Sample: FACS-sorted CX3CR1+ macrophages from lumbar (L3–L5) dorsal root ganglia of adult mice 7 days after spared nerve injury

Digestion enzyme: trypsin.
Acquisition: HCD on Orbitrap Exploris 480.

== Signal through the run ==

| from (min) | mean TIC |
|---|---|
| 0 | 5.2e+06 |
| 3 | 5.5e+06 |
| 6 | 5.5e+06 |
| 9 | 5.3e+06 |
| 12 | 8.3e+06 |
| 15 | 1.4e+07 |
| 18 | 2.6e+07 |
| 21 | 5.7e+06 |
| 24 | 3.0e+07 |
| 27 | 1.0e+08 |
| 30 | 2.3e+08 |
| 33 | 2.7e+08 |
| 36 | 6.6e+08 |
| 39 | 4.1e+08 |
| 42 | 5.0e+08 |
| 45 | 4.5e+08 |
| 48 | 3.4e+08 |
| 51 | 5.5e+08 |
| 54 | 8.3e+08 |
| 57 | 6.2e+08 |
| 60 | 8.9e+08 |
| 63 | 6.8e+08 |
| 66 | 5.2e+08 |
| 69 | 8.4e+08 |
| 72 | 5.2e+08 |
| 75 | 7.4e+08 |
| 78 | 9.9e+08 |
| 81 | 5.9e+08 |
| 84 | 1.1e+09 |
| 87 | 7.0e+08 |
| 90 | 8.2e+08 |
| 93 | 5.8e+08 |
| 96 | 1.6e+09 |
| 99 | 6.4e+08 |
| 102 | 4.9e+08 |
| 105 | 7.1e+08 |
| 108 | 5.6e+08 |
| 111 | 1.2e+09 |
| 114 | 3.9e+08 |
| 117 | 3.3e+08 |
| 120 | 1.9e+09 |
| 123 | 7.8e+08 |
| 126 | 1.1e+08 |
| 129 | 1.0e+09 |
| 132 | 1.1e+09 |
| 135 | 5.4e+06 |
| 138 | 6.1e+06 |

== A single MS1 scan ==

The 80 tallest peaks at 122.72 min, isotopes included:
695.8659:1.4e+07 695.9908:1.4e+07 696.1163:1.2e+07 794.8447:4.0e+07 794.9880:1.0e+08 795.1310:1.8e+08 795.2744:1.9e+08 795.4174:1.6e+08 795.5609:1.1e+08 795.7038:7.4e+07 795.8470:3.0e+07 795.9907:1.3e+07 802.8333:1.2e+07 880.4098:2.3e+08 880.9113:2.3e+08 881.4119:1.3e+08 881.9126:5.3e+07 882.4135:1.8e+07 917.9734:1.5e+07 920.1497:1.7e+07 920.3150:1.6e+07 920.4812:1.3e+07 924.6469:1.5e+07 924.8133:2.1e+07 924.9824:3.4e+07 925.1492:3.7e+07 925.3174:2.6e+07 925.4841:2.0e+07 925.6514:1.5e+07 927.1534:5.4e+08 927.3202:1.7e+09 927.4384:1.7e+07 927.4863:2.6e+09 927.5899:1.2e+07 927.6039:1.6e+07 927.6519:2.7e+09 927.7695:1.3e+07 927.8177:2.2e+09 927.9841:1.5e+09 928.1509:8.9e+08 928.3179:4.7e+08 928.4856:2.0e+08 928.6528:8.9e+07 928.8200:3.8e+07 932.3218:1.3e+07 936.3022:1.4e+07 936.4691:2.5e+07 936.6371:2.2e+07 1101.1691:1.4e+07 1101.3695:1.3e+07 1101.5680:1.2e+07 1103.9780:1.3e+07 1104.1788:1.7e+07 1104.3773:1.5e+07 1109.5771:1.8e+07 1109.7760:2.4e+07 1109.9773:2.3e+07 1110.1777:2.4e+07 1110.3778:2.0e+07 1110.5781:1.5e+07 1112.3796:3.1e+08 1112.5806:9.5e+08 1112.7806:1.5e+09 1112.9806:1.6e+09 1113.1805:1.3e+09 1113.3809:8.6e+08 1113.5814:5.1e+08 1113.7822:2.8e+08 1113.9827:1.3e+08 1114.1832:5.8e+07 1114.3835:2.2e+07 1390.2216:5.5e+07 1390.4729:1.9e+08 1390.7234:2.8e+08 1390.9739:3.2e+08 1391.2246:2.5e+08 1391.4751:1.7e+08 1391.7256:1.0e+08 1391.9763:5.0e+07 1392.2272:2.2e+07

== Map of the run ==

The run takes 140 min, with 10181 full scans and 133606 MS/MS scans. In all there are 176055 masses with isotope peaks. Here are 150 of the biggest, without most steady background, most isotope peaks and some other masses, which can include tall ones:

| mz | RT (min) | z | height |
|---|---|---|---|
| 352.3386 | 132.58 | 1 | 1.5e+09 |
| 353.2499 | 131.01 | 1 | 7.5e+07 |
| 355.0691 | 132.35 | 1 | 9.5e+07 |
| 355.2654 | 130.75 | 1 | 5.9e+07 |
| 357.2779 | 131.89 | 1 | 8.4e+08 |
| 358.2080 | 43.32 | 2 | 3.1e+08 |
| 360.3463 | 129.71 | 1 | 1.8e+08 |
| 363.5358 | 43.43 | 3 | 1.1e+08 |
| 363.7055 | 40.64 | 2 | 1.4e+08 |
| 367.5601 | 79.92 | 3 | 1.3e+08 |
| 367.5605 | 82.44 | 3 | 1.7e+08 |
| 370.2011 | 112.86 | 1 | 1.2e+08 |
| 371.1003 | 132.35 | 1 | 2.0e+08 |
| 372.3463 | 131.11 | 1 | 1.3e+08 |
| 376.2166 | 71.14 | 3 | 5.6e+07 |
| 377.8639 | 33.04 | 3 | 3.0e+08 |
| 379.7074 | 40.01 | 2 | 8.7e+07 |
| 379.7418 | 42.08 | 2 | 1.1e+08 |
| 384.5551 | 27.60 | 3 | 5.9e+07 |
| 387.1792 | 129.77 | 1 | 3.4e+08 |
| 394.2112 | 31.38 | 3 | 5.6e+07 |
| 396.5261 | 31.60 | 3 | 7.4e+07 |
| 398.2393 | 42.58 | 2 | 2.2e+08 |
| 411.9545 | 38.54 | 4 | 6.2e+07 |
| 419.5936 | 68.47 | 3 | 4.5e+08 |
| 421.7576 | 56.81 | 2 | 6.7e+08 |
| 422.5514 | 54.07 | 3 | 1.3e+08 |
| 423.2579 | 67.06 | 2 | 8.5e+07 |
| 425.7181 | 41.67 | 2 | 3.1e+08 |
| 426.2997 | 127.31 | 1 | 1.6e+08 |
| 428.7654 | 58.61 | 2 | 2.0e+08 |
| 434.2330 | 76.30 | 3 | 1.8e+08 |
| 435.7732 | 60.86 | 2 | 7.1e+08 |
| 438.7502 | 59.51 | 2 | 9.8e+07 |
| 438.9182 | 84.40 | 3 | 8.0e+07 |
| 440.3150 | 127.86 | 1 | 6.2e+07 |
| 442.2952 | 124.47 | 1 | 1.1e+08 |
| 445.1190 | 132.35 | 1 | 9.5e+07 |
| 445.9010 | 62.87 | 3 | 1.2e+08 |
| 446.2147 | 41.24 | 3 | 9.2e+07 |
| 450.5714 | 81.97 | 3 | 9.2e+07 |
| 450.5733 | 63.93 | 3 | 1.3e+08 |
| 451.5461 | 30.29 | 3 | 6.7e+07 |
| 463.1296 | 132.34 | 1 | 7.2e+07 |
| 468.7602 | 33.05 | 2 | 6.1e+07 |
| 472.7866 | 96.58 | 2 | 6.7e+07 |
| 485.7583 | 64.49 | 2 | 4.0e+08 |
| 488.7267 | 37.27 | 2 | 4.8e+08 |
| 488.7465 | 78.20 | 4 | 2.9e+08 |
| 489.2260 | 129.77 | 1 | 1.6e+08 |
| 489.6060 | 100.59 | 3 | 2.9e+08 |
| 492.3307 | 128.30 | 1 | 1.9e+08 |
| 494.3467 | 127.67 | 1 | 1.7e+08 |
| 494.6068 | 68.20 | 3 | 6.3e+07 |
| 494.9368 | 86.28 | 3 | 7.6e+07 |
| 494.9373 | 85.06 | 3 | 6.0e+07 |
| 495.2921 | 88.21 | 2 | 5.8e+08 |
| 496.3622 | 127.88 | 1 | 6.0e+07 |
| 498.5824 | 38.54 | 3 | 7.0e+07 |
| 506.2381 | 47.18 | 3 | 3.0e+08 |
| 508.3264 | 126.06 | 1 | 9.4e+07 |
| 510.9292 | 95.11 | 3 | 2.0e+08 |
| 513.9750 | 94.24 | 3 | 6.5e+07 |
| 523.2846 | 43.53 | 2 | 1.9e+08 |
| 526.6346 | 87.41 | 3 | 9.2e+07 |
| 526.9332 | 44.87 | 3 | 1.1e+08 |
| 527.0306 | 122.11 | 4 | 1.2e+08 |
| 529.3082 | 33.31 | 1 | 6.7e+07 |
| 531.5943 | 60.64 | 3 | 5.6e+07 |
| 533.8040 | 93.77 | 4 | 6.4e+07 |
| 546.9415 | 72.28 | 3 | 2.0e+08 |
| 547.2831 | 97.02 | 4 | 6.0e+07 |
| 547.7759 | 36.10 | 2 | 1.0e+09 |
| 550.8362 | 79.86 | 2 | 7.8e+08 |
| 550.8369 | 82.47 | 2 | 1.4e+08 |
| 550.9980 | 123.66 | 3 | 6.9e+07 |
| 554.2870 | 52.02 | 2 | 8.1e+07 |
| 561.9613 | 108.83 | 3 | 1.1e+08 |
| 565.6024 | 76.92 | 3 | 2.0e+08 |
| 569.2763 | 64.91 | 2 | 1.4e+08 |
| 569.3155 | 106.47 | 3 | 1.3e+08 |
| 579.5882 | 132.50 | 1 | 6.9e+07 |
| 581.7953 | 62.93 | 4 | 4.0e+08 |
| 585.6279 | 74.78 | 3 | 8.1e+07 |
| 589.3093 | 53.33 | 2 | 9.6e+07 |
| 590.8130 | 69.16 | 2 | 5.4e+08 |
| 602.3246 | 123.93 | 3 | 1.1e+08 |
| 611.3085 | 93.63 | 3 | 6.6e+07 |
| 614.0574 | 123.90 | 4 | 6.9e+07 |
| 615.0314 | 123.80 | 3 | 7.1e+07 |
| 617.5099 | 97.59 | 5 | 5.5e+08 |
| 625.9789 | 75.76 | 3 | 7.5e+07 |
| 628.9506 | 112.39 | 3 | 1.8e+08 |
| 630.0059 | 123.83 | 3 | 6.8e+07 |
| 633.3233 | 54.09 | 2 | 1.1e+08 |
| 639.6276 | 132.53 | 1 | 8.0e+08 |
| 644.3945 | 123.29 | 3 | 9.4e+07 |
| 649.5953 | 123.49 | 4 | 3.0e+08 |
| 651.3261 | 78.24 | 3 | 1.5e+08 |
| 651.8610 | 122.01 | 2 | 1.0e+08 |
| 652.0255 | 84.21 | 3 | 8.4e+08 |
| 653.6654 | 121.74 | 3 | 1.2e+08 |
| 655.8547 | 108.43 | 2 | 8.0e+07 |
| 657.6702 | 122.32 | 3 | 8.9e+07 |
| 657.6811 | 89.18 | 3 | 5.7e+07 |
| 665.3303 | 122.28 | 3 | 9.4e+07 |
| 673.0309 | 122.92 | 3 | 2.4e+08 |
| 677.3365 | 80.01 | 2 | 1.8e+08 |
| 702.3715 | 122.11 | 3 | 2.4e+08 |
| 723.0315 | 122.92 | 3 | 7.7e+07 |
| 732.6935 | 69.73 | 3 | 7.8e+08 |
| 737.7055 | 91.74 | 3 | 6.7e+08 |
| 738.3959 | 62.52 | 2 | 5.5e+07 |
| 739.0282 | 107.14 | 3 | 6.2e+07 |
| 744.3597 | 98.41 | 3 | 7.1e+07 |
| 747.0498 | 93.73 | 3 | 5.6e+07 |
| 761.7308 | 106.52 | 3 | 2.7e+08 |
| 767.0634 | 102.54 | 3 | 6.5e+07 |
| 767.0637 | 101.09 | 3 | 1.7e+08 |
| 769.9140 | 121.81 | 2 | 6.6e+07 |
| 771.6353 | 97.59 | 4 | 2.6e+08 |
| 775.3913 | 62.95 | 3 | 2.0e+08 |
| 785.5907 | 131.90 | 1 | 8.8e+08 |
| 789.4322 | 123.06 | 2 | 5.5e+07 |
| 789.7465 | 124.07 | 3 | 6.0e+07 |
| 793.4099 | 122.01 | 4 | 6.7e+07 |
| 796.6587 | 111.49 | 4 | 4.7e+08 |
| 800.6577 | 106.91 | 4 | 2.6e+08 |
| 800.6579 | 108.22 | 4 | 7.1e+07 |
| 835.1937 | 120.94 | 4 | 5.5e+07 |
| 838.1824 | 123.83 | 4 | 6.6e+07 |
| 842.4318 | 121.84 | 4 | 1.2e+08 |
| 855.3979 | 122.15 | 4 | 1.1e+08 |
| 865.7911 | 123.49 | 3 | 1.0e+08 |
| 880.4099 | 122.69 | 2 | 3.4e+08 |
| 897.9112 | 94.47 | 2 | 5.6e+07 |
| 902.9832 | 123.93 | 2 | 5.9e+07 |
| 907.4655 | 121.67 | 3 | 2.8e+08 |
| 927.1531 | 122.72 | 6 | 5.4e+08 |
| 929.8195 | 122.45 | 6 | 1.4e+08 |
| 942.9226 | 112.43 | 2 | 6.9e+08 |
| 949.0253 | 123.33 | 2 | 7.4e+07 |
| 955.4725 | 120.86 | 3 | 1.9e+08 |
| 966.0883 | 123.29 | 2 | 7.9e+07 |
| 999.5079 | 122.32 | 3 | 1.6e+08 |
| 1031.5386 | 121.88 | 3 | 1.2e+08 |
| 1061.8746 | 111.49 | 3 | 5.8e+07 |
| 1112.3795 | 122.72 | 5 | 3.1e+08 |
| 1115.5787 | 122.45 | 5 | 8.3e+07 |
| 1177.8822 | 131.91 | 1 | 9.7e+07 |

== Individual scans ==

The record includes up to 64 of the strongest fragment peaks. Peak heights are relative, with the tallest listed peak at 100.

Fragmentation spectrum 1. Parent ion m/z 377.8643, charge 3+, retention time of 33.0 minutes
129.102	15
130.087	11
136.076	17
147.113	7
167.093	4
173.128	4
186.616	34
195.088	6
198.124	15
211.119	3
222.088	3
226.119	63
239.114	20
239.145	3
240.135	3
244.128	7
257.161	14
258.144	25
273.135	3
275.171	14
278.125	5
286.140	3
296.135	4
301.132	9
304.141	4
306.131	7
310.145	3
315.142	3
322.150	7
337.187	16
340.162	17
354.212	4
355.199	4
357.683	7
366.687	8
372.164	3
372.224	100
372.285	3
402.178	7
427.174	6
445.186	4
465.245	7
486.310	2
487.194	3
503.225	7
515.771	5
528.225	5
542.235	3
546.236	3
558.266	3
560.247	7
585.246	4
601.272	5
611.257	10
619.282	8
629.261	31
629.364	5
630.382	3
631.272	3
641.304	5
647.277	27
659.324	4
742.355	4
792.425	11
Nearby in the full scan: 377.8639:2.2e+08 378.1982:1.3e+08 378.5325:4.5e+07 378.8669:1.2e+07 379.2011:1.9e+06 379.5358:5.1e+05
Matched peaks: y3 = 372.224; int. PQ = 226.119; y3^2+ = 186.616; b6 = 647.277; y2-NH3 = 258.144; int. TH = 239.114; immonium Y = 136.076; b3 = 340.162; y1-H2O = 129.102; int. PQ-CO = 198.124; y2 = 275.171; y2-H2O = 257.161; y7 = 792.425; y1-NH3 = 130.087; int. HY = 301.132; a6 = 619.282; y8^2+ = 465.245; b4 = 503.225; int. THY = 402.178; y1 = 147.113; b3-H2O = 322.150; b5 = 560.247; y9^2+ = 515.771; y6 = 629.364; int. HYGS = 445.186; b7-H2O = 742.355; y3-NH3 = 355.199; y3-H2O = 354.212; b5-H2O = 542.235; int. TH-CO = 211.119; int. HY-CO = 273.135
Plausible peptides:
1. TTHYGSLPQK (near certain)
From: Myelin basic protein (Mbp, P04370)

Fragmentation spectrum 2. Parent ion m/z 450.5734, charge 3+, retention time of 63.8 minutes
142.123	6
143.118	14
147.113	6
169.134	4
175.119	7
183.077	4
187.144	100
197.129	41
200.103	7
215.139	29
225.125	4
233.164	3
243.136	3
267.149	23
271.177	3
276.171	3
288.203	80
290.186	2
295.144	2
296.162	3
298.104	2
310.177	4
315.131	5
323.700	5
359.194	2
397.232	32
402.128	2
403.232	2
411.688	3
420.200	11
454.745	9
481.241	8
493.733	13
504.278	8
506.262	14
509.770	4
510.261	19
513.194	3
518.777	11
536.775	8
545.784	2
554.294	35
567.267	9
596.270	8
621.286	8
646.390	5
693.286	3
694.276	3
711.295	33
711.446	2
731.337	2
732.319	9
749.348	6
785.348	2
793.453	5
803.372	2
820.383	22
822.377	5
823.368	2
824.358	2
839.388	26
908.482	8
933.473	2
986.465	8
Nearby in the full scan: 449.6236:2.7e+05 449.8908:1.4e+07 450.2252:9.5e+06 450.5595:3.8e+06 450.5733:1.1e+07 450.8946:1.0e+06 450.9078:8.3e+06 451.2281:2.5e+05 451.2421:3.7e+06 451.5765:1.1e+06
Matched peaks: y2 = 288.203; y9^2+ = 554.294; y6^2+ = 397.232; a2 = 215.139; y8-NH3^2+ = 510.261; int. DFK(me)T = 506.262; y8^2+ = 518.777; y7^2+ = 454.745; y4 = 504.278; y7 = 908.482; y1 = 175.119; int. AQD = 315.131; y6 = 793.453; y5^2+ = 323.700; y5 = 646.390; b2-H2O = 225.125; y8-H2O^2+ = 509.770; b3-H2O = 296.162; b2 = 243.136; y2-NH3 = 271.177; int. K(me)TD = 359.194; y3 = 403.232; y9-NH3^2+ = 545.784
Plausible peptides:
1. EIAQDFK(me)TDLR (very likely)
From: Histone H3.3 (H3-3a, P84244) (or a close relative)

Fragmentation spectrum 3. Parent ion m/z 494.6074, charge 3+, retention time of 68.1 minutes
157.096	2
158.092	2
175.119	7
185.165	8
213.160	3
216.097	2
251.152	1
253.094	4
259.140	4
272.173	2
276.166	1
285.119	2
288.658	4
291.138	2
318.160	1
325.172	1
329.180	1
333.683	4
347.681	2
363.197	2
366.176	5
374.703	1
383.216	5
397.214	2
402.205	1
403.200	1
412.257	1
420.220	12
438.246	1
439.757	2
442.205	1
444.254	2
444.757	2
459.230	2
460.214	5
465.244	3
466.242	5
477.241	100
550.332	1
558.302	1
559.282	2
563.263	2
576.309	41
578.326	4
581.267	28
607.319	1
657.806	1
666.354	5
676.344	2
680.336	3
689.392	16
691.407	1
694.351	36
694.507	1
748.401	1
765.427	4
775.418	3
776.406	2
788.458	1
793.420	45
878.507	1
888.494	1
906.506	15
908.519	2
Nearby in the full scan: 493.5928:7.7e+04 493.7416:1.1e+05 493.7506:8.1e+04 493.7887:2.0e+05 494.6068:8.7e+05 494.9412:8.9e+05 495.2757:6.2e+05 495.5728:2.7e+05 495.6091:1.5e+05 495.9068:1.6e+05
Matched peaks: y5 = 477.241; b7 = 793.420; y6 = 576.309; b6 = 694.351; b5 = 581.267; y7 = 689.392; b8 = 906.506; y4 = 420.220; int. IV-CO = 185.165; y1 = 175.119; a6 = 666.354; y5-NH3 = 460.214; int. IHD = 366.176; b4 = 466.242; y6^2+ = 288.658; int. HD = 253.094; a7 = 765.427; y2-NH3 = 259.140; b7-H2O = 775.418; int. HDIV = 465.244; int. IV = 213.160; b2 = 216.097; y1-NH3 = 158.092; y3 = 363.197; b6-H2O = 676.344; y5-H2O = 459.230; y6-NH3 = 559.282; b5-H2O = 563.263; b7^2+ = 397.214; b5^2+ = 291.138; b6^2+ = 347.681; int. VG = 157.096; y8 = 788.458; b8-H2O = 888.494; int. IH = 251.152; a8 = 878.507; y6-H2O = 558.302; b3 = 329.180; y4-H2O = 402.205; a4 = 438.246; y2 = 276.166
Plausible peptides:
1. SQIHDIVLVGGSTR (near certain)
From: Heat shock cognate 71 kDa protein (Hspa8, P63017)

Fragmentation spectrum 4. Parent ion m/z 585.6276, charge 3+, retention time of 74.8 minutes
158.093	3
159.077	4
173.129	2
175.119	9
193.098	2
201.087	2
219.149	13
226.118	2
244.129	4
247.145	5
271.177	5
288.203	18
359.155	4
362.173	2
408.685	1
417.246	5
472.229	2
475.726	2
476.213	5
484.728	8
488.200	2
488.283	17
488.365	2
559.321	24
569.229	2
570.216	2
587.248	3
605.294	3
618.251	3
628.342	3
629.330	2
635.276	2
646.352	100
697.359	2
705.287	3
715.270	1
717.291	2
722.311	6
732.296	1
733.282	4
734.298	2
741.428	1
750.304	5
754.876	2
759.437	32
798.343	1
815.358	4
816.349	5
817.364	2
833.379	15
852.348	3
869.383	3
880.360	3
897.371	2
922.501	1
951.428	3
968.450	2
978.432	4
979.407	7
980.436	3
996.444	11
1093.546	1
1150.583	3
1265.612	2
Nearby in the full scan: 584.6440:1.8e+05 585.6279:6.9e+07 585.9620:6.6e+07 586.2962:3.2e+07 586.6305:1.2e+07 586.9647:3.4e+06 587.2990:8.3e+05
Matched peaks: y6 = 646.352; y7 = 759.437; y5 = 559.321; y2 = 288.203; y4 = 488.283; b8 = 833.379; a2 = 219.149; b9 = 996.444; y1 = 175.119; b8-NH3 = 816.349; b2 = 247.145; y2-NH3 = 271.177; y3 = 417.246; int. DKD = 359.155; int. SA = 159.077; int. DK = 244.129; b9-H2O = 978.432; y11 = 1150.583; y1-NH3 = 158.093; b5 = 605.294; y6-H2O = 628.342; y12 = 1265.612; a9 = 968.450; y6-NH3 = 629.330; int. AE = 201.087; y14^2+ = 754.876; y13^2+ = 697.359; b3 = 362.173; y8 = 922.501; b8-NH3^2+ = 408.685; y7-H2O = 741.428
Plausible peptides:
1. VFDKDGNGYISAAELR (near certain)
From: Calmodulin-1 (Calm1, P0DP26)

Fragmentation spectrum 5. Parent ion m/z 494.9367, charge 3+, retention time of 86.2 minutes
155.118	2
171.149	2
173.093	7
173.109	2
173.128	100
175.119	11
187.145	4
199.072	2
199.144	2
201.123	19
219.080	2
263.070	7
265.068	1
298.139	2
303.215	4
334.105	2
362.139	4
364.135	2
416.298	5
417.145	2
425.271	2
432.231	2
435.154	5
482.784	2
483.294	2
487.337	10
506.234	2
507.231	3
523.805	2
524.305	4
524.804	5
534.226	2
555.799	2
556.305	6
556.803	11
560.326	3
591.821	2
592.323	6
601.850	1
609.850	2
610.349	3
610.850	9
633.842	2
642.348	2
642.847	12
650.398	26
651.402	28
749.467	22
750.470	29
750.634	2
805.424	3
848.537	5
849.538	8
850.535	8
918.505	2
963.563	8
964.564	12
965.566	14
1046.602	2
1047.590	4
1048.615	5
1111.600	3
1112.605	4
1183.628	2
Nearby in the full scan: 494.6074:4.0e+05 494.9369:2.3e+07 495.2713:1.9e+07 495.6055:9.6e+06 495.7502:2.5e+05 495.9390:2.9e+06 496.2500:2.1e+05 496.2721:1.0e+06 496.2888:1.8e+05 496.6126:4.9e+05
Matched peaks: a2 = 173.128; y5 = 650.398; y6 = 749.467; b2 = 201.123; y1 = 175.119; y4 = 487.337; y8 = 963.563; int. TA = 173.093; int. M(ox)D = 263.070; y7 = 848.537; y3 = 416.298; int. TAM(ox)D = 435.154; int. M(ox)DV = 362.139; y2 = 303.215; int. AM(ox) = 219.080; int. VV-CO = 171.149; y9-CH4SO^2+ = 523.805; int. VV = 199.144; y9-CH4SO = 1046.602; int. AM(ox)D = 334.105; y9^2+ = 555.799
Plausible peptides:
1. TVTAM(ox)DVVYALKR (near certain)
From: Histone H4 (H4c1, P62806)

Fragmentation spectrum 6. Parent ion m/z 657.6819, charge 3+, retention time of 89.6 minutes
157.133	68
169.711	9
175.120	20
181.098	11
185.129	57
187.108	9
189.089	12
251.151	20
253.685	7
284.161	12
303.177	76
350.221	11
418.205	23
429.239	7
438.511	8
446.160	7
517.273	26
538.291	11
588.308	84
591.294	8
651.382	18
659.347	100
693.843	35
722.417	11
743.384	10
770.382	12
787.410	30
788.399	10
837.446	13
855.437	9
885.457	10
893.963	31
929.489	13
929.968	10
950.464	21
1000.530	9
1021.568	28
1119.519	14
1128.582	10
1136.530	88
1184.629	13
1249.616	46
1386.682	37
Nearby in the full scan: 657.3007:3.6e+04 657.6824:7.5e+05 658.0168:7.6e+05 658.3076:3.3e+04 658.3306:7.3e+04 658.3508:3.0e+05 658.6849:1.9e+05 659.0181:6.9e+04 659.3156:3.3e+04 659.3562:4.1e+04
Matched peaks: y7 = 659.347; y11 = 1136.530; y6 = 588.308; y3 = 303.177; a2 = 157.133; b2 = 185.129; y12 = 1249.616; y13 = 1386.682; y13^2+ = 693.843; y17^2+ = 893.963; y8 = 787.410; b10 = 1021.568; y5 = 517.273; y4 = 418.205; y9 = 950.464; int. HL = 251.151; y1 = 175.120; y11-NH3 = 1119.519; y18^2+ = 929.489; b11 = 1184.629; int. ST = 189.089; y8-NH3 = 770.382; int. LVH = 350.221; b7 = 722.417; y17-NH3^2+ = 885.457; y14^2+ = 743.384
Plausible peptides:
1. LASTLVHLGEYQAAVDGAR (near certain)
From: Clathrin heavy chain 1 (Cltc, Q68FD5)

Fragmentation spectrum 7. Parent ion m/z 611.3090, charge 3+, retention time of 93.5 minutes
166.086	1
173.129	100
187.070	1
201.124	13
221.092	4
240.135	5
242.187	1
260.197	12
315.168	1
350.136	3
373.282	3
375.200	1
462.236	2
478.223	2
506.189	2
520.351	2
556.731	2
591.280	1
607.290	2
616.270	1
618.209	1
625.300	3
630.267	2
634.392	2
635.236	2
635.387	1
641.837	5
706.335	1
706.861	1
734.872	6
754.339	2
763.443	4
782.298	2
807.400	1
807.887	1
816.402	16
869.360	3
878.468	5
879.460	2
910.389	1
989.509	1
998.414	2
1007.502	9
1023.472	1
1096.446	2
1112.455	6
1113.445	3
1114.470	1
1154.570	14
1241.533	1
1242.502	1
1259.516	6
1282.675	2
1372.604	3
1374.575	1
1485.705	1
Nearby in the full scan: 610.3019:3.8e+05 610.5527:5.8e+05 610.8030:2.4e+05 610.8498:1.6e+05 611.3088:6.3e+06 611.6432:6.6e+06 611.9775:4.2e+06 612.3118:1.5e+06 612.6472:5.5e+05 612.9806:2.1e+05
Matched peaks: a2 = 173.129; y13^2+ = 816.402; y9 = 1154.570; b2 = 201.124; y2 = 260.197; y8 = 1007.502; y12^2+ = 734.872; y10^2+ = 641.837; y7 = 878.468; int. YG = 221.092; y6 = 763.443; int. YGE = 350.136; y3 = 373.282; y5 = 634.392; int. GEKF = 462.236; y4 = 520.351; int. DENF = 506.189; y10 = 1282.675; b7-H2O = 807.400; int. GEK = 315.168; y2-H2O = 242.187; int. NFI = 375.200; int. GE = 187.070; y13-NH3^2+ = 807.887
Plausible peptides:
1. SIYGEKFEDENFILK (near certain)
From: Peptidyl-prolyl cis-trans isomerase A (Ppia, P17742)

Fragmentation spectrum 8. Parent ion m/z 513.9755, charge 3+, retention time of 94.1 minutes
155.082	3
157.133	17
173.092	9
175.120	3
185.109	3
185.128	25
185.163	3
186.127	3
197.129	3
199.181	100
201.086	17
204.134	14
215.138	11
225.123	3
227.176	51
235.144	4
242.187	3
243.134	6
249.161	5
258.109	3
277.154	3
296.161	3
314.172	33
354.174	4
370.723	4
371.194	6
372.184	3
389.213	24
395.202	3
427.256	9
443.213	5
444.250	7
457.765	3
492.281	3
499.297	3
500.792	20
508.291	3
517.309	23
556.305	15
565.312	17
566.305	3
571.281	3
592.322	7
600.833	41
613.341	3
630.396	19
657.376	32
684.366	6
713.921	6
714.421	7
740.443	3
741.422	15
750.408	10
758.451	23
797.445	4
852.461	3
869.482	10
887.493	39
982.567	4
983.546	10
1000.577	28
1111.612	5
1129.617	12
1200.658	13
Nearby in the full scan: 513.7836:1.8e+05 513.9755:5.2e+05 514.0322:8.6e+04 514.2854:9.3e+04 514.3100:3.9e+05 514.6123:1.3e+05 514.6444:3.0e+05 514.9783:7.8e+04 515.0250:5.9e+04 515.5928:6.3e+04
Matched peaks: a2 = 199.181; b2 = 227.176; y11^2+ = 600.833; y8 = 887.493; int. LAE = 314.172; y12^2+ = 657.376; y9 = 1000.577; int. LA = 185.128; y4 = 389.213; y7 = 758.451; y5 = 517.309; y9^2+ = 500.792; y6 = 630.396; int. AE = 201.086; y10^2+ = 565.312; int. LA-CO = 157.133; y10-H2O^2+ = 556.305; y7-NH3 = 741.422; y2 = 204.134; y11 = 1200.658; y10 = 1129.617; int. EL-CO = 215.138; y8-H2O = 869.482; y9-NH3 = 983.546; int. AE-CO = 173.092; int. LLAE = 427.256; y11-NH3^2+ = 592.322; y13^2+ isotope = 714.421; y8^2+ = 444.250; int. EL = 243.134; int. LEQ = 371.194; y13^2+ = 713.921; y10-H2O = 1111.612; int. AELE = 443.213; y9-H2O = 982.567; int. EQ = 258.109; int. LK = 242.187; y9-NH3^2+ = 492.281; y4-NH3 = 372.184; int. EL-H2O = 225.123; int. LAE-H2O = 296.161
Plausible peptides:
1. ILLAELEQLKGQGK (near certain)
From: Vimentin (Vim, P20152)

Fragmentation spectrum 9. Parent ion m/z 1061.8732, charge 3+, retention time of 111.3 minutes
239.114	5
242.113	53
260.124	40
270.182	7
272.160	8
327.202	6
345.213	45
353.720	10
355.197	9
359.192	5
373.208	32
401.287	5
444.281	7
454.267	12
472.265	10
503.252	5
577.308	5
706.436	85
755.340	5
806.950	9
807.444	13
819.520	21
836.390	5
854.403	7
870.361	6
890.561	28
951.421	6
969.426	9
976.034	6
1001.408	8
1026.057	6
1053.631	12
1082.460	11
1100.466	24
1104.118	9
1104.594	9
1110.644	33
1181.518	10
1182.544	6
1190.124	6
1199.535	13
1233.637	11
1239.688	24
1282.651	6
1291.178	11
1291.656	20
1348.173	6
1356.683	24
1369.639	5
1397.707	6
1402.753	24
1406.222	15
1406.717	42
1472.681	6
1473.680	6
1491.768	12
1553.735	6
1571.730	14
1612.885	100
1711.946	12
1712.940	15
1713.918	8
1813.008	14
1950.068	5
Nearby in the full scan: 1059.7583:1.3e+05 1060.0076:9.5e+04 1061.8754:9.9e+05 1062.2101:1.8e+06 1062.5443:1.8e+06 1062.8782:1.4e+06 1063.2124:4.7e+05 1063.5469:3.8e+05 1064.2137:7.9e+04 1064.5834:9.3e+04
Matched peaks: y14 = 1612.885; y6 = 706.436; b3-H2O = 242.113; y6-NH3^2+ = 345.213; y26^2+ isotope = 1406.717; b3 = 260.124; y10 = 1110.644; b4 = 373.208; y8 = 890.561; y11 = 1239.688; y12 = 1402.753; y25^2+ = 1356.683; y7 = 819.520; y26^2+ = 1406.222; y15 isotope = 1712.940; b16 = 1571.730; y16 = 1813.008; y15 = 1711.946; y9 = 1053.631; b5-H2O = 454.267; y24^2+ = 1291.178; y23^2+ = 1233.637; y6^2+ = 353.720; y14^2+ = 806.950; b4-H2O = 355.197; y20^2+ = 1104.118; int. TGI = 272.160; int. GIV = 270.182; y25-NH3^2+ = 1348.173; b15 isotope = 1473.680; b16-H2O = 1553.735; y18^2+ = 1026.057; y22^2+ = 1190.124; b15 = 1472.681; y24-NH3^2+ = 1282.651; y26-NH3^2+ = 1397.707; int. PIYE = 503.252; y17 = 1950.068; int. TH = 239.114; y3 = 401.287
Plausible peptides:
1. TTGIVMDSGDGVTHTVPIYEGYALPHAILR (near certain)
From: Actin, cytoplasmic 2 (Actg1, P63260) (or a close relative)

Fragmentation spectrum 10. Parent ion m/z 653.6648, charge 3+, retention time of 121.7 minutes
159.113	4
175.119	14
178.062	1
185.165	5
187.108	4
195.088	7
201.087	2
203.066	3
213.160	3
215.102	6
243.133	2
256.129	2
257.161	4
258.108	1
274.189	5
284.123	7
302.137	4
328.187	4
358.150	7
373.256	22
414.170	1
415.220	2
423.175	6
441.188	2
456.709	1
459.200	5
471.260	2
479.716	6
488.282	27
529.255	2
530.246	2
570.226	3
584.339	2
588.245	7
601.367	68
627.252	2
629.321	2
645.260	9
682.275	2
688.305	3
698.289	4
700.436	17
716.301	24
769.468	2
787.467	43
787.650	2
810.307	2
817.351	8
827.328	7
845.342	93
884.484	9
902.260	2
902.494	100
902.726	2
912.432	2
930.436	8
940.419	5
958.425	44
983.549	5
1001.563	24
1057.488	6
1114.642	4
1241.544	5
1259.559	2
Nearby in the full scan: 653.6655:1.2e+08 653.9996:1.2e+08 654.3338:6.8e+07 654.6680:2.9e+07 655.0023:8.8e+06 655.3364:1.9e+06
Matched peaks: y8 = 902.494; b8 = 845.342; y5 = 601.367; b9 = 958.425; y7 = 787.467; y4 = 488.282; y9 = 1001.563; b7 = 716.301; y3 = 373.256; y6 = 700.436; y1 = 175.119; b6 = 645.260; y8-H2O = 884.484; a8 = 817.351; a9 = 930.436; b2 = 195.088; int. VDS-H2O = 284.123; b5 = 588.245; b8-H2O = 827.328; b3 = 358.150; b8^2+ = 423.175; b9^2+ = 479.716; int. VD = 215.102; b10 = 1057.488; b4 = 459.200; b12-H2O = 1241.544; b9-H2O = 940.419; int. LV-CO = 185.165; y2 = 274.189; y9-H2O = 983.549; int. SV = 187.108; y10 = 1114.642; int. LVD = 328.187; int. SV-CO = 159.113; int. VDS = 302.137; y2-NH3 = 257.161; b7-H2O = 698.289; int. DS = 203.066; b5-H2O = 570.226; a7 = 688.305; int. LV = 213.160; b10^2+ = 529.255; int. EL = 243.133; b6-H2O = 627.252; b12 = 1259.559; y5-NH3 = 584.339; int. LVDS = 415.220; int. AE = 201.087; b4-H2O = 441.188; y4-NH3 = 471.260; int. EGA = 258.108; b8-H2O^2+ = 414.170
Plausible peptides:
1. GHYTEGAELVDSVLDVVR (near certain)
From: Tubulin beta-2A chain (Tubb2a, Q7TMM9) (or a close relative)

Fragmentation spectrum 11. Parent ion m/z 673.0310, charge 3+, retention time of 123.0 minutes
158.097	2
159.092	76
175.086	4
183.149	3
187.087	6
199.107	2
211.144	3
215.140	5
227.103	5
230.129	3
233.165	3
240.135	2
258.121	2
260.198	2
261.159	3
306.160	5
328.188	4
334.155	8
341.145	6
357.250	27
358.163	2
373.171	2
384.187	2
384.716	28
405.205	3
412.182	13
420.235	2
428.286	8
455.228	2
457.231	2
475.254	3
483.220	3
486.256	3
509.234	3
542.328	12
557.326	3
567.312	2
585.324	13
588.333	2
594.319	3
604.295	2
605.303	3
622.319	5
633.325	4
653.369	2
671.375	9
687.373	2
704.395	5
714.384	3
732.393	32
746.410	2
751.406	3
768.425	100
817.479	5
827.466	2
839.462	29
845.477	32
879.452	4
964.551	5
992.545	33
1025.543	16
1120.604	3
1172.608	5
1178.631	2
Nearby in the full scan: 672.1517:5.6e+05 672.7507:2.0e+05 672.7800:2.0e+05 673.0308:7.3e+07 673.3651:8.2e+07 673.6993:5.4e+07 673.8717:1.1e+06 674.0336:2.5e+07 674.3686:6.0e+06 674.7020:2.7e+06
Matched peaks: y7 = 768.425; immonium W = 159.092; b8 = 992.545; b7 = 845.477; b6 = 732.393; y8 = 839.462; y7^2+ = 384.716; y3 = 357.250; y9 = 1025.543; int. APEN = 412.182; b5 = 585.324; y5 = 542.328; y6 = 671.375; y4 = 428.286; int. FW = 334.155; int. PEN = 341.145; b3^2+ = 187.087; y10 = 1172.608; a6 = 704.395; int. PE = 227.103; int. PENAPL = 622.319; int. FW-CO = 306.160; a7 = 817.479; a8 = 964.551; b15^2+ = 879.452; int. DLV = 328.188; b4 = 486.256; int. PL-CO = 183.149; int. FI-CO = 233.165; a5 = 557.326; b6-H2O = 714.384; y7-NH3 = 751.406; int. PENAP = 509.234; int. DLVF = 475.254; int. FI = 261.159; int. PL = 211.144; y2 = 260.198; b9 = 1178.631; y8^2+ = 420.235; b5-H2O = 567.312; b3 = 373.171; int. PE-CO = 199.107; int. EDLV = 457.231; int. EDL = 358.163; b7-H2O = 827.466; b2-H2O = 240.135
Plausible peptides:
1. KEDLVFIFWAPENAPLK (near certain)
From: Cofilin-1 (Cfl1, P18760)

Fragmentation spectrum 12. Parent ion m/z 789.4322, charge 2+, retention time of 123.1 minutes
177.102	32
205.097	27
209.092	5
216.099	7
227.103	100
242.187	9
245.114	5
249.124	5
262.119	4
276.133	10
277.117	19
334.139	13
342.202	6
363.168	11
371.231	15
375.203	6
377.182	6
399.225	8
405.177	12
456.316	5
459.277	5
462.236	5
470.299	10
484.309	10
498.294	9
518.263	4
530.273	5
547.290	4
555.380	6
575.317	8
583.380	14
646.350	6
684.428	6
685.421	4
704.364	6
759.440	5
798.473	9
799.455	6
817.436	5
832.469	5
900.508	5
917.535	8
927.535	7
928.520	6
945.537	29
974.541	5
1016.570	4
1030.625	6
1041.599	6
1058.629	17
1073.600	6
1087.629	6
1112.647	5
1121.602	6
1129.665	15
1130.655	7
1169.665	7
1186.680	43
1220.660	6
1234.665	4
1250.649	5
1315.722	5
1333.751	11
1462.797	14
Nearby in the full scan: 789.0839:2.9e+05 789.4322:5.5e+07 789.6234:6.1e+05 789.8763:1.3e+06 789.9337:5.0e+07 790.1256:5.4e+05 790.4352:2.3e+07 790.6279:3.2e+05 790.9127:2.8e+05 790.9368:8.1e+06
Matched peaks: y2-H2O = 227.103; b11 = 1186.680; int. GF-CO = 177.102; b8 = 945.537; int. GF = 205.097; int. FE = 277.117; b9 = 1058.629; b3 = 371.231; b10 = 1129.665; b13 = 1462.797; b5 = 583.380; int. GFE = 334.139; int. AGFE = 405.177; b12 = 1333.751; int. TNF = 363.168; b4 = 484.309; int. AGF = 276.133; int. KEIV = 470.299; b2 = 242.187; b7 = 798.473; b11-NH3 = 1169.665; int. TN = 216.099; b8-H2O = 927.535; b6 = 684.428; b8-NH3 = 928.520; b9-NH3 = 1041.599; int. NFL = 375.203; int. EIV = 342.202; a9 = 1030.625; int. FE-CO = 249.124; a4 = 456.316; b12-H2O = 1315.722; int. VTNF = 462.236; b10-NH3 = 1112.647; y2 = 245.114; int. NF = 262.119
Plausible peptides:
1. LKEIVTNFLAGFEP (near certain)
From: ATP synthase F(1) complex subunit alpha, mitochondrial (Atp5f1a, Q03265)

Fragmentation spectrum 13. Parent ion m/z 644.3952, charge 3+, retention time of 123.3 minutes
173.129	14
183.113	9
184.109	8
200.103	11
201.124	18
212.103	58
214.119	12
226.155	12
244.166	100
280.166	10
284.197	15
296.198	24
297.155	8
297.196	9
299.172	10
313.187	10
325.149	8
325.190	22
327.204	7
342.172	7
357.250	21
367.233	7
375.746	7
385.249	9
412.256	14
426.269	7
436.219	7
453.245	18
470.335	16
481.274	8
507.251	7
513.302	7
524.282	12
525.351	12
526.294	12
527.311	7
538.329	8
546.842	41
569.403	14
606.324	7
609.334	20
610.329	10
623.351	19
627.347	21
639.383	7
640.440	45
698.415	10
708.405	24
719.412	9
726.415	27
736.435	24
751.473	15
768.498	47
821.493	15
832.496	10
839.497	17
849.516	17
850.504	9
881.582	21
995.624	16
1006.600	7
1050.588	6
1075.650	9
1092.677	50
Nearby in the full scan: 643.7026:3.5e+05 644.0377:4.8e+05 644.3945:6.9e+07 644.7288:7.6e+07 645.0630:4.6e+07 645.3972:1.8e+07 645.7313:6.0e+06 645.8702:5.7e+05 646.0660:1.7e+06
Matched peaks: y2 = 244.166; int. PN = 212.103; y10 = 1092.677; y7 = 768.498; y6 = 640.440; y10^2+ = 546.842; b8 = 726.415; b8-H2O = 708.405; b3-H2O = 296.198; y3 = 357.250; b7 = 627.347; y8 = 881.582; b7-H2O = 609.334; int. PNIQAV = 623.351; b2 = 201.124; int. PNIQ = 453.245; b9 = 839.497; y9 = 995.624; y4 = 470.335; b9-H2O = 821.493; int. AVL = 284.197; y7-NH3 = 751.473; int. IQAV = 412.256; y5 = 569.403; a2 = 173.129; int. PNIQA = 524.282; y2-H2O = 226.155; int. GGV = 214.119; int. AQ = 200.103; int. IAQ = 313.187; int. QAV = 299.172; a8 = 698.415; y10-NH3 = 1075.650; b2-H2O = 183.113; b4 = 385.249; y10-NH3^2+ = 538.329; int. PN-CO = 184.109; int. GGVL = 327.204; b4-H2O = 367.233; b5 = 513.302; b11 = 1050.588
Plausible peptides:
1. VTIAQGGVLPNIQAVLLPK (near certain)
From: Histone H2A type 1-B (H2ac4, C0HKE1) (or a close relative)

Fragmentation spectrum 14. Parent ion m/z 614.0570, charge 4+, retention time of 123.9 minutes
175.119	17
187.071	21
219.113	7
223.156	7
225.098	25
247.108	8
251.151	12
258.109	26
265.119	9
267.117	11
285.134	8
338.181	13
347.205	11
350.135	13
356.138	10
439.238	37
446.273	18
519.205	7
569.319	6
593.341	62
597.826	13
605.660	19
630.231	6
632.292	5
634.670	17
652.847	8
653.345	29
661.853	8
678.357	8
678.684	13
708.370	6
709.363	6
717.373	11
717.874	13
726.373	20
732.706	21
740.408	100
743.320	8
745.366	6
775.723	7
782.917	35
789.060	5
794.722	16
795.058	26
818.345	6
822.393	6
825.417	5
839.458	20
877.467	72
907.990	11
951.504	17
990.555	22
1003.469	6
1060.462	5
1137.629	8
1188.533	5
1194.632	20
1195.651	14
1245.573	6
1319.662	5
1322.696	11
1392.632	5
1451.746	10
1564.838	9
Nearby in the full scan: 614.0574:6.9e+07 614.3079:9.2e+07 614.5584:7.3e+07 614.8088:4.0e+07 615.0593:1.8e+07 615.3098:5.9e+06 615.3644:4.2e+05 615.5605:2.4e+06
Matched peaks: y6 = 740.408; y7 = 877.467; y5 = 593.341; y7^2+ = 439.238; y13^2+ = 782.917; y11-NH3^2+ = 653.345; b3 = 258.109; y20^3+ isotope = 795.058; int. SH = 225.098; y8 = 990.555; y18^3+ = 732.706; int. GE = 187.071; y12^2+ = 726.373; y14^2+ = 839.458; y10 = 1194.632; y15^3+ = 605.660; y4 = 446.273; y16^3+ = 634.670; y1 = 175.119; y16^2+ = 951.504; y20^3+ = 794.722; int. GEY = 350.135; y10^2+ = 597.826; y12-H2O^2+ isotope = 717.874; int. SHL = 338.181; int. HL = 251.151; y3 = 347.205; y12-H2O^2+ = 717.373; y15^2+ = 907.990; y11 = 1322.696; y12 = 1451.746; int. MSH = 356.138; y13 = 1564.838; y11^2+ = 661.853; y17^3+ = 678.357; y11-H2O^2+ = 652.847; int. HF = 285.134; y9 = 1137.629; int. YMSH = 519.205; int. HL-CO = 223.156; y19^3+ = 775.723; y9^2+ = 569.319
Plausible peptides:
1. AGEYMSHLLEQGFLHFFVTAR (near certain)
From: Coagulation factor XIII A chain (F13a1, Q8BH61)

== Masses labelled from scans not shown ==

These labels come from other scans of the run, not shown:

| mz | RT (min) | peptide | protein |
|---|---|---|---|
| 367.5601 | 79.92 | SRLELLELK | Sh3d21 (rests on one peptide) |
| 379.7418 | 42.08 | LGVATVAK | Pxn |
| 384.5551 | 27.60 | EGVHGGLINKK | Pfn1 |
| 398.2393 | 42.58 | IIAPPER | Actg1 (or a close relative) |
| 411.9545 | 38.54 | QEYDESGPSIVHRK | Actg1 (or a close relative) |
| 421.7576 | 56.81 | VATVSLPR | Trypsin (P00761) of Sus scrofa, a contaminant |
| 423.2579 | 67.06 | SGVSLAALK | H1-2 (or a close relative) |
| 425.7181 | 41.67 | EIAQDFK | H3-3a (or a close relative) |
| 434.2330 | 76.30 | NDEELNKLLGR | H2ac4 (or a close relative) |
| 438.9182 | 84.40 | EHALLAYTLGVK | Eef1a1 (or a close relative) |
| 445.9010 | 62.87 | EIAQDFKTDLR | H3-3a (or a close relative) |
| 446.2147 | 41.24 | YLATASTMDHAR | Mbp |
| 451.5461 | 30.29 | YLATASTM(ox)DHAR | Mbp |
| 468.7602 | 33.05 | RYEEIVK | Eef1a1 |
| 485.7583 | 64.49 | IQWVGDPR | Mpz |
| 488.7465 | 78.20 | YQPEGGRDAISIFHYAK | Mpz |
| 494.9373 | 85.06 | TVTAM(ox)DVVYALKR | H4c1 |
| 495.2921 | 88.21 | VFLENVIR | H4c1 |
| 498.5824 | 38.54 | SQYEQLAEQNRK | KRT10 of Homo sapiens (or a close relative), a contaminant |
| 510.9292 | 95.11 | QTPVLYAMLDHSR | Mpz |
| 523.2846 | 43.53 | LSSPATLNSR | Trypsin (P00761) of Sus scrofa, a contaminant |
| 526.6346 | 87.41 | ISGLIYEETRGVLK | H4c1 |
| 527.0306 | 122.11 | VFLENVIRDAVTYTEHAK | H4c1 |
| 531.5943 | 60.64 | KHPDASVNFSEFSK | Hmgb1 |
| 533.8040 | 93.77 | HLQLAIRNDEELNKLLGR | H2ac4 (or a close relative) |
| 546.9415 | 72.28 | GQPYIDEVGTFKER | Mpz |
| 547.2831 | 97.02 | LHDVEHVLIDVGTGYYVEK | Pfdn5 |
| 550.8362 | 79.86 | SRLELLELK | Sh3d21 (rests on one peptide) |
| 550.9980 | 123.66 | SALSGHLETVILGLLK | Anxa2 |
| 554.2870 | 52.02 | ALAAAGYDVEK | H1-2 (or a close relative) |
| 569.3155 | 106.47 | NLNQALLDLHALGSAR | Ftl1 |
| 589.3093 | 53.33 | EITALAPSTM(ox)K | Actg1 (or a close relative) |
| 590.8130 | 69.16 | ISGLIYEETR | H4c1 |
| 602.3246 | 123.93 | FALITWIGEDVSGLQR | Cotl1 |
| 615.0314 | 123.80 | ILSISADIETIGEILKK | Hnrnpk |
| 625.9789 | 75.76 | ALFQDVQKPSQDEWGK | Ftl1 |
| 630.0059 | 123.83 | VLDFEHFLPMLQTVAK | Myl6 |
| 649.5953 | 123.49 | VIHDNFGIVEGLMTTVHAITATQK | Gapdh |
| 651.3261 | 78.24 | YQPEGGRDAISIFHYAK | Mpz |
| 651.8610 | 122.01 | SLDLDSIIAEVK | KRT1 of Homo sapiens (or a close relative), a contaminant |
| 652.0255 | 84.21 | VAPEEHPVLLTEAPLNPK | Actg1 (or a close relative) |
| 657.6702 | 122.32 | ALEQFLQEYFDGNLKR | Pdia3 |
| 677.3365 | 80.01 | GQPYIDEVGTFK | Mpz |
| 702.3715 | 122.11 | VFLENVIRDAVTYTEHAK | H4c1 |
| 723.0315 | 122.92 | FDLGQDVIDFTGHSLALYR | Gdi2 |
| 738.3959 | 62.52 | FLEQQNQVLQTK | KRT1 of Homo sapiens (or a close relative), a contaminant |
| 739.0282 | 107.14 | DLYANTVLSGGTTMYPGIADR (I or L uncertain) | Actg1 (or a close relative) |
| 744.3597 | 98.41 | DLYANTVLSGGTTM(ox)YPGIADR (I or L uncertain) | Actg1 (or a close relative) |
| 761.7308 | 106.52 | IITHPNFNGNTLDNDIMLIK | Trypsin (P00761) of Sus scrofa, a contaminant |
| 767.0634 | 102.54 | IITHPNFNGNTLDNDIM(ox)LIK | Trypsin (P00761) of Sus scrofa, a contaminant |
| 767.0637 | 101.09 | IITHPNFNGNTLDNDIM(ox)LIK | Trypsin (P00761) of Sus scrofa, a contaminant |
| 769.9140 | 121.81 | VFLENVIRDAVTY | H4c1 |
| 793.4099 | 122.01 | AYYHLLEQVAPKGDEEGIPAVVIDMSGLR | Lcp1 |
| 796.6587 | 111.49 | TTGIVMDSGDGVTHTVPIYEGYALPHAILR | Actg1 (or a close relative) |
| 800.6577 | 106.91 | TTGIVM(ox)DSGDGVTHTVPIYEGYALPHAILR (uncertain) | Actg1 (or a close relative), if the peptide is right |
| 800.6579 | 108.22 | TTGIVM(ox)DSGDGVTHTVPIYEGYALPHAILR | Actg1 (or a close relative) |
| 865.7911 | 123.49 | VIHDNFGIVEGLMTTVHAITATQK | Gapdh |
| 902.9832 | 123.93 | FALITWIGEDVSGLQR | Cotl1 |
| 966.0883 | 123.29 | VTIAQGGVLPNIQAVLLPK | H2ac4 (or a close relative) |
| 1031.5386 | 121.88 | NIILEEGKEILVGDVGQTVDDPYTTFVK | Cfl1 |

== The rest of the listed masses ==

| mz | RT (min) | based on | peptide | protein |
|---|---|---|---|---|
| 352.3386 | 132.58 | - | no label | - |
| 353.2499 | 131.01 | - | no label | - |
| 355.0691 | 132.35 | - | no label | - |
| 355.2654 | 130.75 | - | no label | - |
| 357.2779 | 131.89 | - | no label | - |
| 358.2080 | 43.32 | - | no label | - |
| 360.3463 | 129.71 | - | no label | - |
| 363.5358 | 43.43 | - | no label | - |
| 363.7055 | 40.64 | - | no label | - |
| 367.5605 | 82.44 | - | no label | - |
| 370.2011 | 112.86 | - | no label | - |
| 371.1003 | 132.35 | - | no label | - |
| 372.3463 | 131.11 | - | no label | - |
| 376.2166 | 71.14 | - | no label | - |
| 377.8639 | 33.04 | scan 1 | TTHYGSLPQK | Mbp |
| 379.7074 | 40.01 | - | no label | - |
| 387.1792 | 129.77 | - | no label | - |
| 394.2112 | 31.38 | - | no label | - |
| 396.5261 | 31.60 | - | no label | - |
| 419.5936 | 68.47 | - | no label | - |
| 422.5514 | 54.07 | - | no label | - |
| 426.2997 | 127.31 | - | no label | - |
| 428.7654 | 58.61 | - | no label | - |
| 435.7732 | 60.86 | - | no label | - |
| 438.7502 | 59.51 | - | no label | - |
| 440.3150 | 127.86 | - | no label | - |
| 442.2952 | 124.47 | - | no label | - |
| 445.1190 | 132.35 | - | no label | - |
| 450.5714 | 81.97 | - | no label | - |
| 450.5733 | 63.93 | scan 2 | EIAQDFK(me)TDLR | H3-3a (or a close relative) |
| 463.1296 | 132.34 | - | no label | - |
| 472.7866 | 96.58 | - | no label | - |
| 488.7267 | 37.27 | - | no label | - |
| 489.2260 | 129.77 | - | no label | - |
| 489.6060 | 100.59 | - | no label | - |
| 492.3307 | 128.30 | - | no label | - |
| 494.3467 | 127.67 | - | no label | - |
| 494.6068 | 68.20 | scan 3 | SQIHDIVLVGGSTR | Hspa8 |
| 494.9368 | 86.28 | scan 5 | TVTAM(ox)DVVYALKR | H4c1 |
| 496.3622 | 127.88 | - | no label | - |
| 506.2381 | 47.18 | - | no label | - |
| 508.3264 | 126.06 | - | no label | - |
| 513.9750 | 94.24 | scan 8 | ILLAELEQLKGQGK | Vim |
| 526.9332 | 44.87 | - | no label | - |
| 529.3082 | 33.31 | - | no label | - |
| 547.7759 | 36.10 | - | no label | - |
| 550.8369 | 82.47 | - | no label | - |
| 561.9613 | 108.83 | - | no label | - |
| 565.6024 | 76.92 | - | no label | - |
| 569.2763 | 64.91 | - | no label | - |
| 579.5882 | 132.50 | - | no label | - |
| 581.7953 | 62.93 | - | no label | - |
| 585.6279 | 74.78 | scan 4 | VFDKDGNGYISAAELR | Calm1 |
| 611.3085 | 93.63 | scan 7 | SIYGEKFEDENFILK | Ppia |
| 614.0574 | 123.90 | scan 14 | AGEYMSHLLEQGFLHFFVTAR | F13a1 |
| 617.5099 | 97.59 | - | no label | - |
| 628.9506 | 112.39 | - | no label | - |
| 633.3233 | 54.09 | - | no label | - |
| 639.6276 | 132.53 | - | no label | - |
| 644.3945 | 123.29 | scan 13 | VTIAQGGVLPNIQAVLLPK | H2ac4 (or a close relative) |
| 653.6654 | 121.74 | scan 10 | GHYTEGAELVDSVLDVVR | Tubb2a (or a close relative) |
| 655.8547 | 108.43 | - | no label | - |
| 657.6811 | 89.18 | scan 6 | LASTLVHLGEYQAAVDGAR | Cltc |
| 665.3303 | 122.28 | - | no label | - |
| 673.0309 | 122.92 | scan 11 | KEDLVFIFWAPENAPLK | Cfl1 |
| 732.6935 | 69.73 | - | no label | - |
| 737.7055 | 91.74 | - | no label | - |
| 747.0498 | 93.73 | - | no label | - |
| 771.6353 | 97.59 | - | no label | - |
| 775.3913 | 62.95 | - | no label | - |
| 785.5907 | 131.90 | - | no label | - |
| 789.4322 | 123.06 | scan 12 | LKEIVTNFLAGFEP | Atp5f1a |
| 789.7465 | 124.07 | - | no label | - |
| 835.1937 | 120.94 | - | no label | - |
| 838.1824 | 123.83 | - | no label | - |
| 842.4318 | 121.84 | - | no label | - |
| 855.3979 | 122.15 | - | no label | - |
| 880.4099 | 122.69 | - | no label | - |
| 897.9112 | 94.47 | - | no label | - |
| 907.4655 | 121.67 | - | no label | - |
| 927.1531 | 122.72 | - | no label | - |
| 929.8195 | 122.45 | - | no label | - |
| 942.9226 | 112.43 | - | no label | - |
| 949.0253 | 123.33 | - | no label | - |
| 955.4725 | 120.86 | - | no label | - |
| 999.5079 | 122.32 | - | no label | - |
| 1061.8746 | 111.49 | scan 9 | TTGIVMDSGDGVTHTVPIYEGYALPHAILR | Actg1 (or a close relative) |
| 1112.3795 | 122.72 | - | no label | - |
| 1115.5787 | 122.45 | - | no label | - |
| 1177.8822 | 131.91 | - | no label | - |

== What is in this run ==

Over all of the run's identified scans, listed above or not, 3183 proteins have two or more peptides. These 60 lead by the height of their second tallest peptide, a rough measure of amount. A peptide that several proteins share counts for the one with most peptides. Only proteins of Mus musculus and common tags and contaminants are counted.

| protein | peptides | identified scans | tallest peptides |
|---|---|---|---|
| Histone H2B type 1-C/E/G (H2bc4, Q6ZWY9) (or a close relative) | 18 | 70 | 8.7e+08 7.9e+08 3.0e+07 |
| Histone H4 (H4c1, P62806) | 35 | 154 | 6.5e+08 5.8e+08 5.4e+08 |
| Histone H2A type 1-B (H2ac4, C0HKE1) (or a close relative) | 18 | 72 | 7.4e+08 4.9e+08 2.8e+08 |
| Actin, cytoplasmic 2 (Actg1, P63260) (or a close relative) | 88 | 359 | 8.4e+08 4.7e+08 2.2e+08 |
| Histone H3.3 (H3-3a, P84244) (or a close relative) | 9 | 25 | 4.7e+08 3.1e+08 1.3e+08 |
| Myelin protein P0 (Mpz, A0A5F8MPM4) | 36 | 142 | 4.0e+08 2.9e+08 2.0e+08 |
| Trypsin (P00761, Sus scrofa), a common contaminant | 10 | 54 | 6.7e+08 2.7e+08 1.9e+08 |
| Myelin basic protein (Mbp, P04370) | 12 | 56 | 3.0e+08 1.5e+08 1.1e+08 |
| Cofilin-1 (Cfl1, P18760) | 11 | 24 | 2.4e+08 1.2e+08 4.6e+07 |
| Histone H1.2 (H1-2, P15864) | 24 | 47 | 8.5e+07 8.1e+07 6.4e+07 |
| Ferritin light chain 1 (Ftl1, P29391) | 17 | 40 | 1.3e+08 7.5e+07 5.0e+07 |
| Peptidyl-prolyl cis-trans isomerase A (Ppia, P17742) | 17 | 41 | 1.1e+08 6.6e+07 2.5e+07 |
| Elongation factor 1-alpha 1 (Eef1a1, P10126) | 29 | 81 | 8.0e+07 6.1e+07 5.5e+07 |
| Tubulin beta-2A chain (Tubb2a, Q7TMM9) | 36 | 87 | 1.2e+08 5.9e+07 3.5e+07 |
| Keratin, type II cytoskeletal 1 (KRT1, P04264, Homo sapiens), a common contaminant | 43 | 86 | 1.0e+08 5.5e+07 4.0e+07 |
| Heat shock cognate 71 kDa protein (Hspa8, P63017) | 40 | 108 | 6.3e+07 5.4e+07 5.4e+07 |
| Protein disulfide-isomerase A3 (Pdia3, P27773) | 45 | 80 | 8.9e+07 5.3e+07 2.8e+07 |
| Clathrin heavy chain 1 (Cltc, Q68FD5) | 82 | 143 | 5.7e+07 5.2e+07 4.7e+07 |
| Glyceraldehyde-3-phosphate dehydrogenase (Gapdh, P16858) | 22 | 75 | 3.0e+08 4.8e+07 4.7e+07 |
| High mobility group protein B1 (Hmgb1, P63158) | 15 | 38 | 5.6e+07 4.7e+07 2.4e+07 |
| Profilin-1 (Pfn1, P62962) | 20 | 57 | 5.9e+07 4.6e+07 4.1e+07 |
| ATP synthase F(1) complex catalytic subunit beta, mitochondrial (Atp5f1b, P56480) | 34 | 98 | 5.0e+07 4.5e+07 4.3e+07 |
| Heat shock protein HSP 90-beta (Hsp90ab1, P11499) | 55 | 112 | 5.3e+07 4.4e+07 2.5e+07 |
| Cathepsin D (Ctsd, P18242) | 19 | 48 | 4.6e+07 4.4e+07 3.5e+07 |
| Coagulation factor XIII A chain (F13a1, Q8BH61) | 43 | 86 | 6.9e+07 4.1e+07 2.9e+07 |
| Thymosin beta-4 (Tmsb4x, P20065) | 6 | 13 | 6.4e+07 3.9e+07 1.7e+07 |
| Tubulin alpha-1A chain (Tuba1a, P68369) (or a close relative) | 29 | 57 | 4.2e+07 3.8e+07 2.3e+07 |
| Vimentin (Vim, P20152) | 60 | 143 | 6.5e+07 3.6e+07 3.4e+07 |
| Endoplasmic reticulum chaperone BiP (Hspa5, P20029) | 50 | 102 | 3.7e+07 3.6e+07 2.7e+07 |
| Coronin-1A (Coro1a, O89053) | 17 | 19 | 3.7e+07 3.6e+07 3.0e+07 |
| Alpha-enolase (Eno1, P17182) | 24 | 52 | 4.4e+07 3.1e+07 2.3e+07 |
| Adenylyl cyclase-associated protein 1 (Cap1, P40124) | 22 | 38 | 3.1e+07 3.1e+07 2.3e+07 |
| Hemoglobin subunit alpha (Hba, P01942) | 18 | 29 | 4.2e+07 3.1e+07 1.5e+07 |
| Keratin, type I cytoskeletal 9 (KRT9, P35527, Homo sapiens), a common contaminant | 33 | 71 | 3.4e+07 2.9e+07 2.9e+07 |
| Keratin, type I cytoskeletal 10 (KRT10, P13645, Homo sapiens), a common contaminant | 38 | 52 | 7.0e+07 2.7e+07 2.7e+07 |
| ATP synthase F(1) complex subunit alpha, mitochondrial (Atp5f1a, Q03265) | 32 | 57 | 5.5e+07 2.5e+07 2.4e+07 |
| Carbonyl reductase [NADPH] 2 (Cbr2, P08074) | 17 | 44 | 4.5e+07 2.5e+07 1.4e+07 |
| Moesin (Msn, P26041) | 47 | 91 | 2.8e+07 2.4e+07 1.6e+07 |
| Heterogeneous nuclear ribonucleoprotein A3 (Hnrnpa3, Q8BG05) | 24 | 48 | 2.9e+07 2.4e+07 1.7e+07 |
| Coactosin-like protein (Cotl1, Q9CQI6) | 17 | 26 | 1.1e+08 2.4e+07 1.2e+07 |
| Annexin A5 (Anxa5, P48036) | 27 | 39 | 3.9e+07 2.3e+07 1.8e+07 |
| Peroxiredoxin-1 (Prdx1, P35700) | 18 | 30 | 2.6e+07 2.3e+07 2.2e+07 |
| Histone H2A.Z (H2az1, P0C0S6) (or a close relative) | 13 | 30 | 3.4e+07 2.3e+07 6.2e+06 |
| Myosin light polypeptide 6 (Myl6, Q60605) | 7 | 16 | 6.8e+07 2.3e+07 1.6e+07 |
| Keratin, type II cytoskeletal 2 epidermal (KRT2, P35908, Homo sapiens), a common contaminant | 31 | 49 | 3.7e+07 2.2e+07 1.5e+07 |
| Guanine nucleotide-binding protein G(i) subunit alpha-2 (Gnai2, P08752) | 18 | 39 | 3.0e+07 2.2e+07 9.9e+06 |
| Histone H1.5 (H1-5, P43276) | 15 | 25 | 2.8e+07 2.2e+07 2.2e+07 |
| ADP/ATP translocase 1 (Slc25a4, P48962) | 13 | 16 | 5.5e+07 2.2e+07 1.6e+07 |
| EF-hand domain-containing protein D2 (Efhd2, Q9D8Y0) | 24 | 32 | 3.0e+07 2.1e+07 9.1e+06 |
| Tubulin beta-5 chain (Tubb5, P99024) | 9 | 19 | 3.0e+07 2.1e+07 1.9e+07 |
| Endoplasmin (Hsp90b1, P08113) | 52 | 100 | 5.2e+07 2.0e+07 1.9e+07 |
| Plastin-2 (Lcp1, Q61233) | 44 | 86 | 6.7e+07 2.0e+07 1.8e+07 |
| Transketolase (Tkt, P40142) | 42 | 65 | 2.3e+07 2.0e+07 1.8e+07 |
| Calreticulin (Calr, P14211) | 31 | 53 | 2.5e+07 2.0e+07 1.5e+07 |
| Peptidyl-prolyl cis-trans isomerase B (Ppib, P24369) | 16 | 33 | 2.1e+07 2.0e+07 1.4e+07 |
| Myosin-9 (Myh9, Q8VDD5) | 131 | 250 | 3.1e+07 1.9e+07 1.6e+07 |
| 14-3-3 protein epsilon (Ywhae, P62259) | 21 | 56 | 6.6e+07 1.9e+07 6.9e+06 |
| Rab GDP dissociation inhibitor beta (Gdi2, Q61598) | 28 | 57 | 7.7e+07 1.8e+07 1.5e+07 |
| Green fluorescent protein (GFP, P42212, Aequorea victoria) | 12 | 30 | 2.6e+07 1.8e+07 1.4e+07 |
| Beta-globin (Hbb-bs, A8DUK4) | 15 | 29 | 2.8e+07 1.8e+07 1.7e+07 |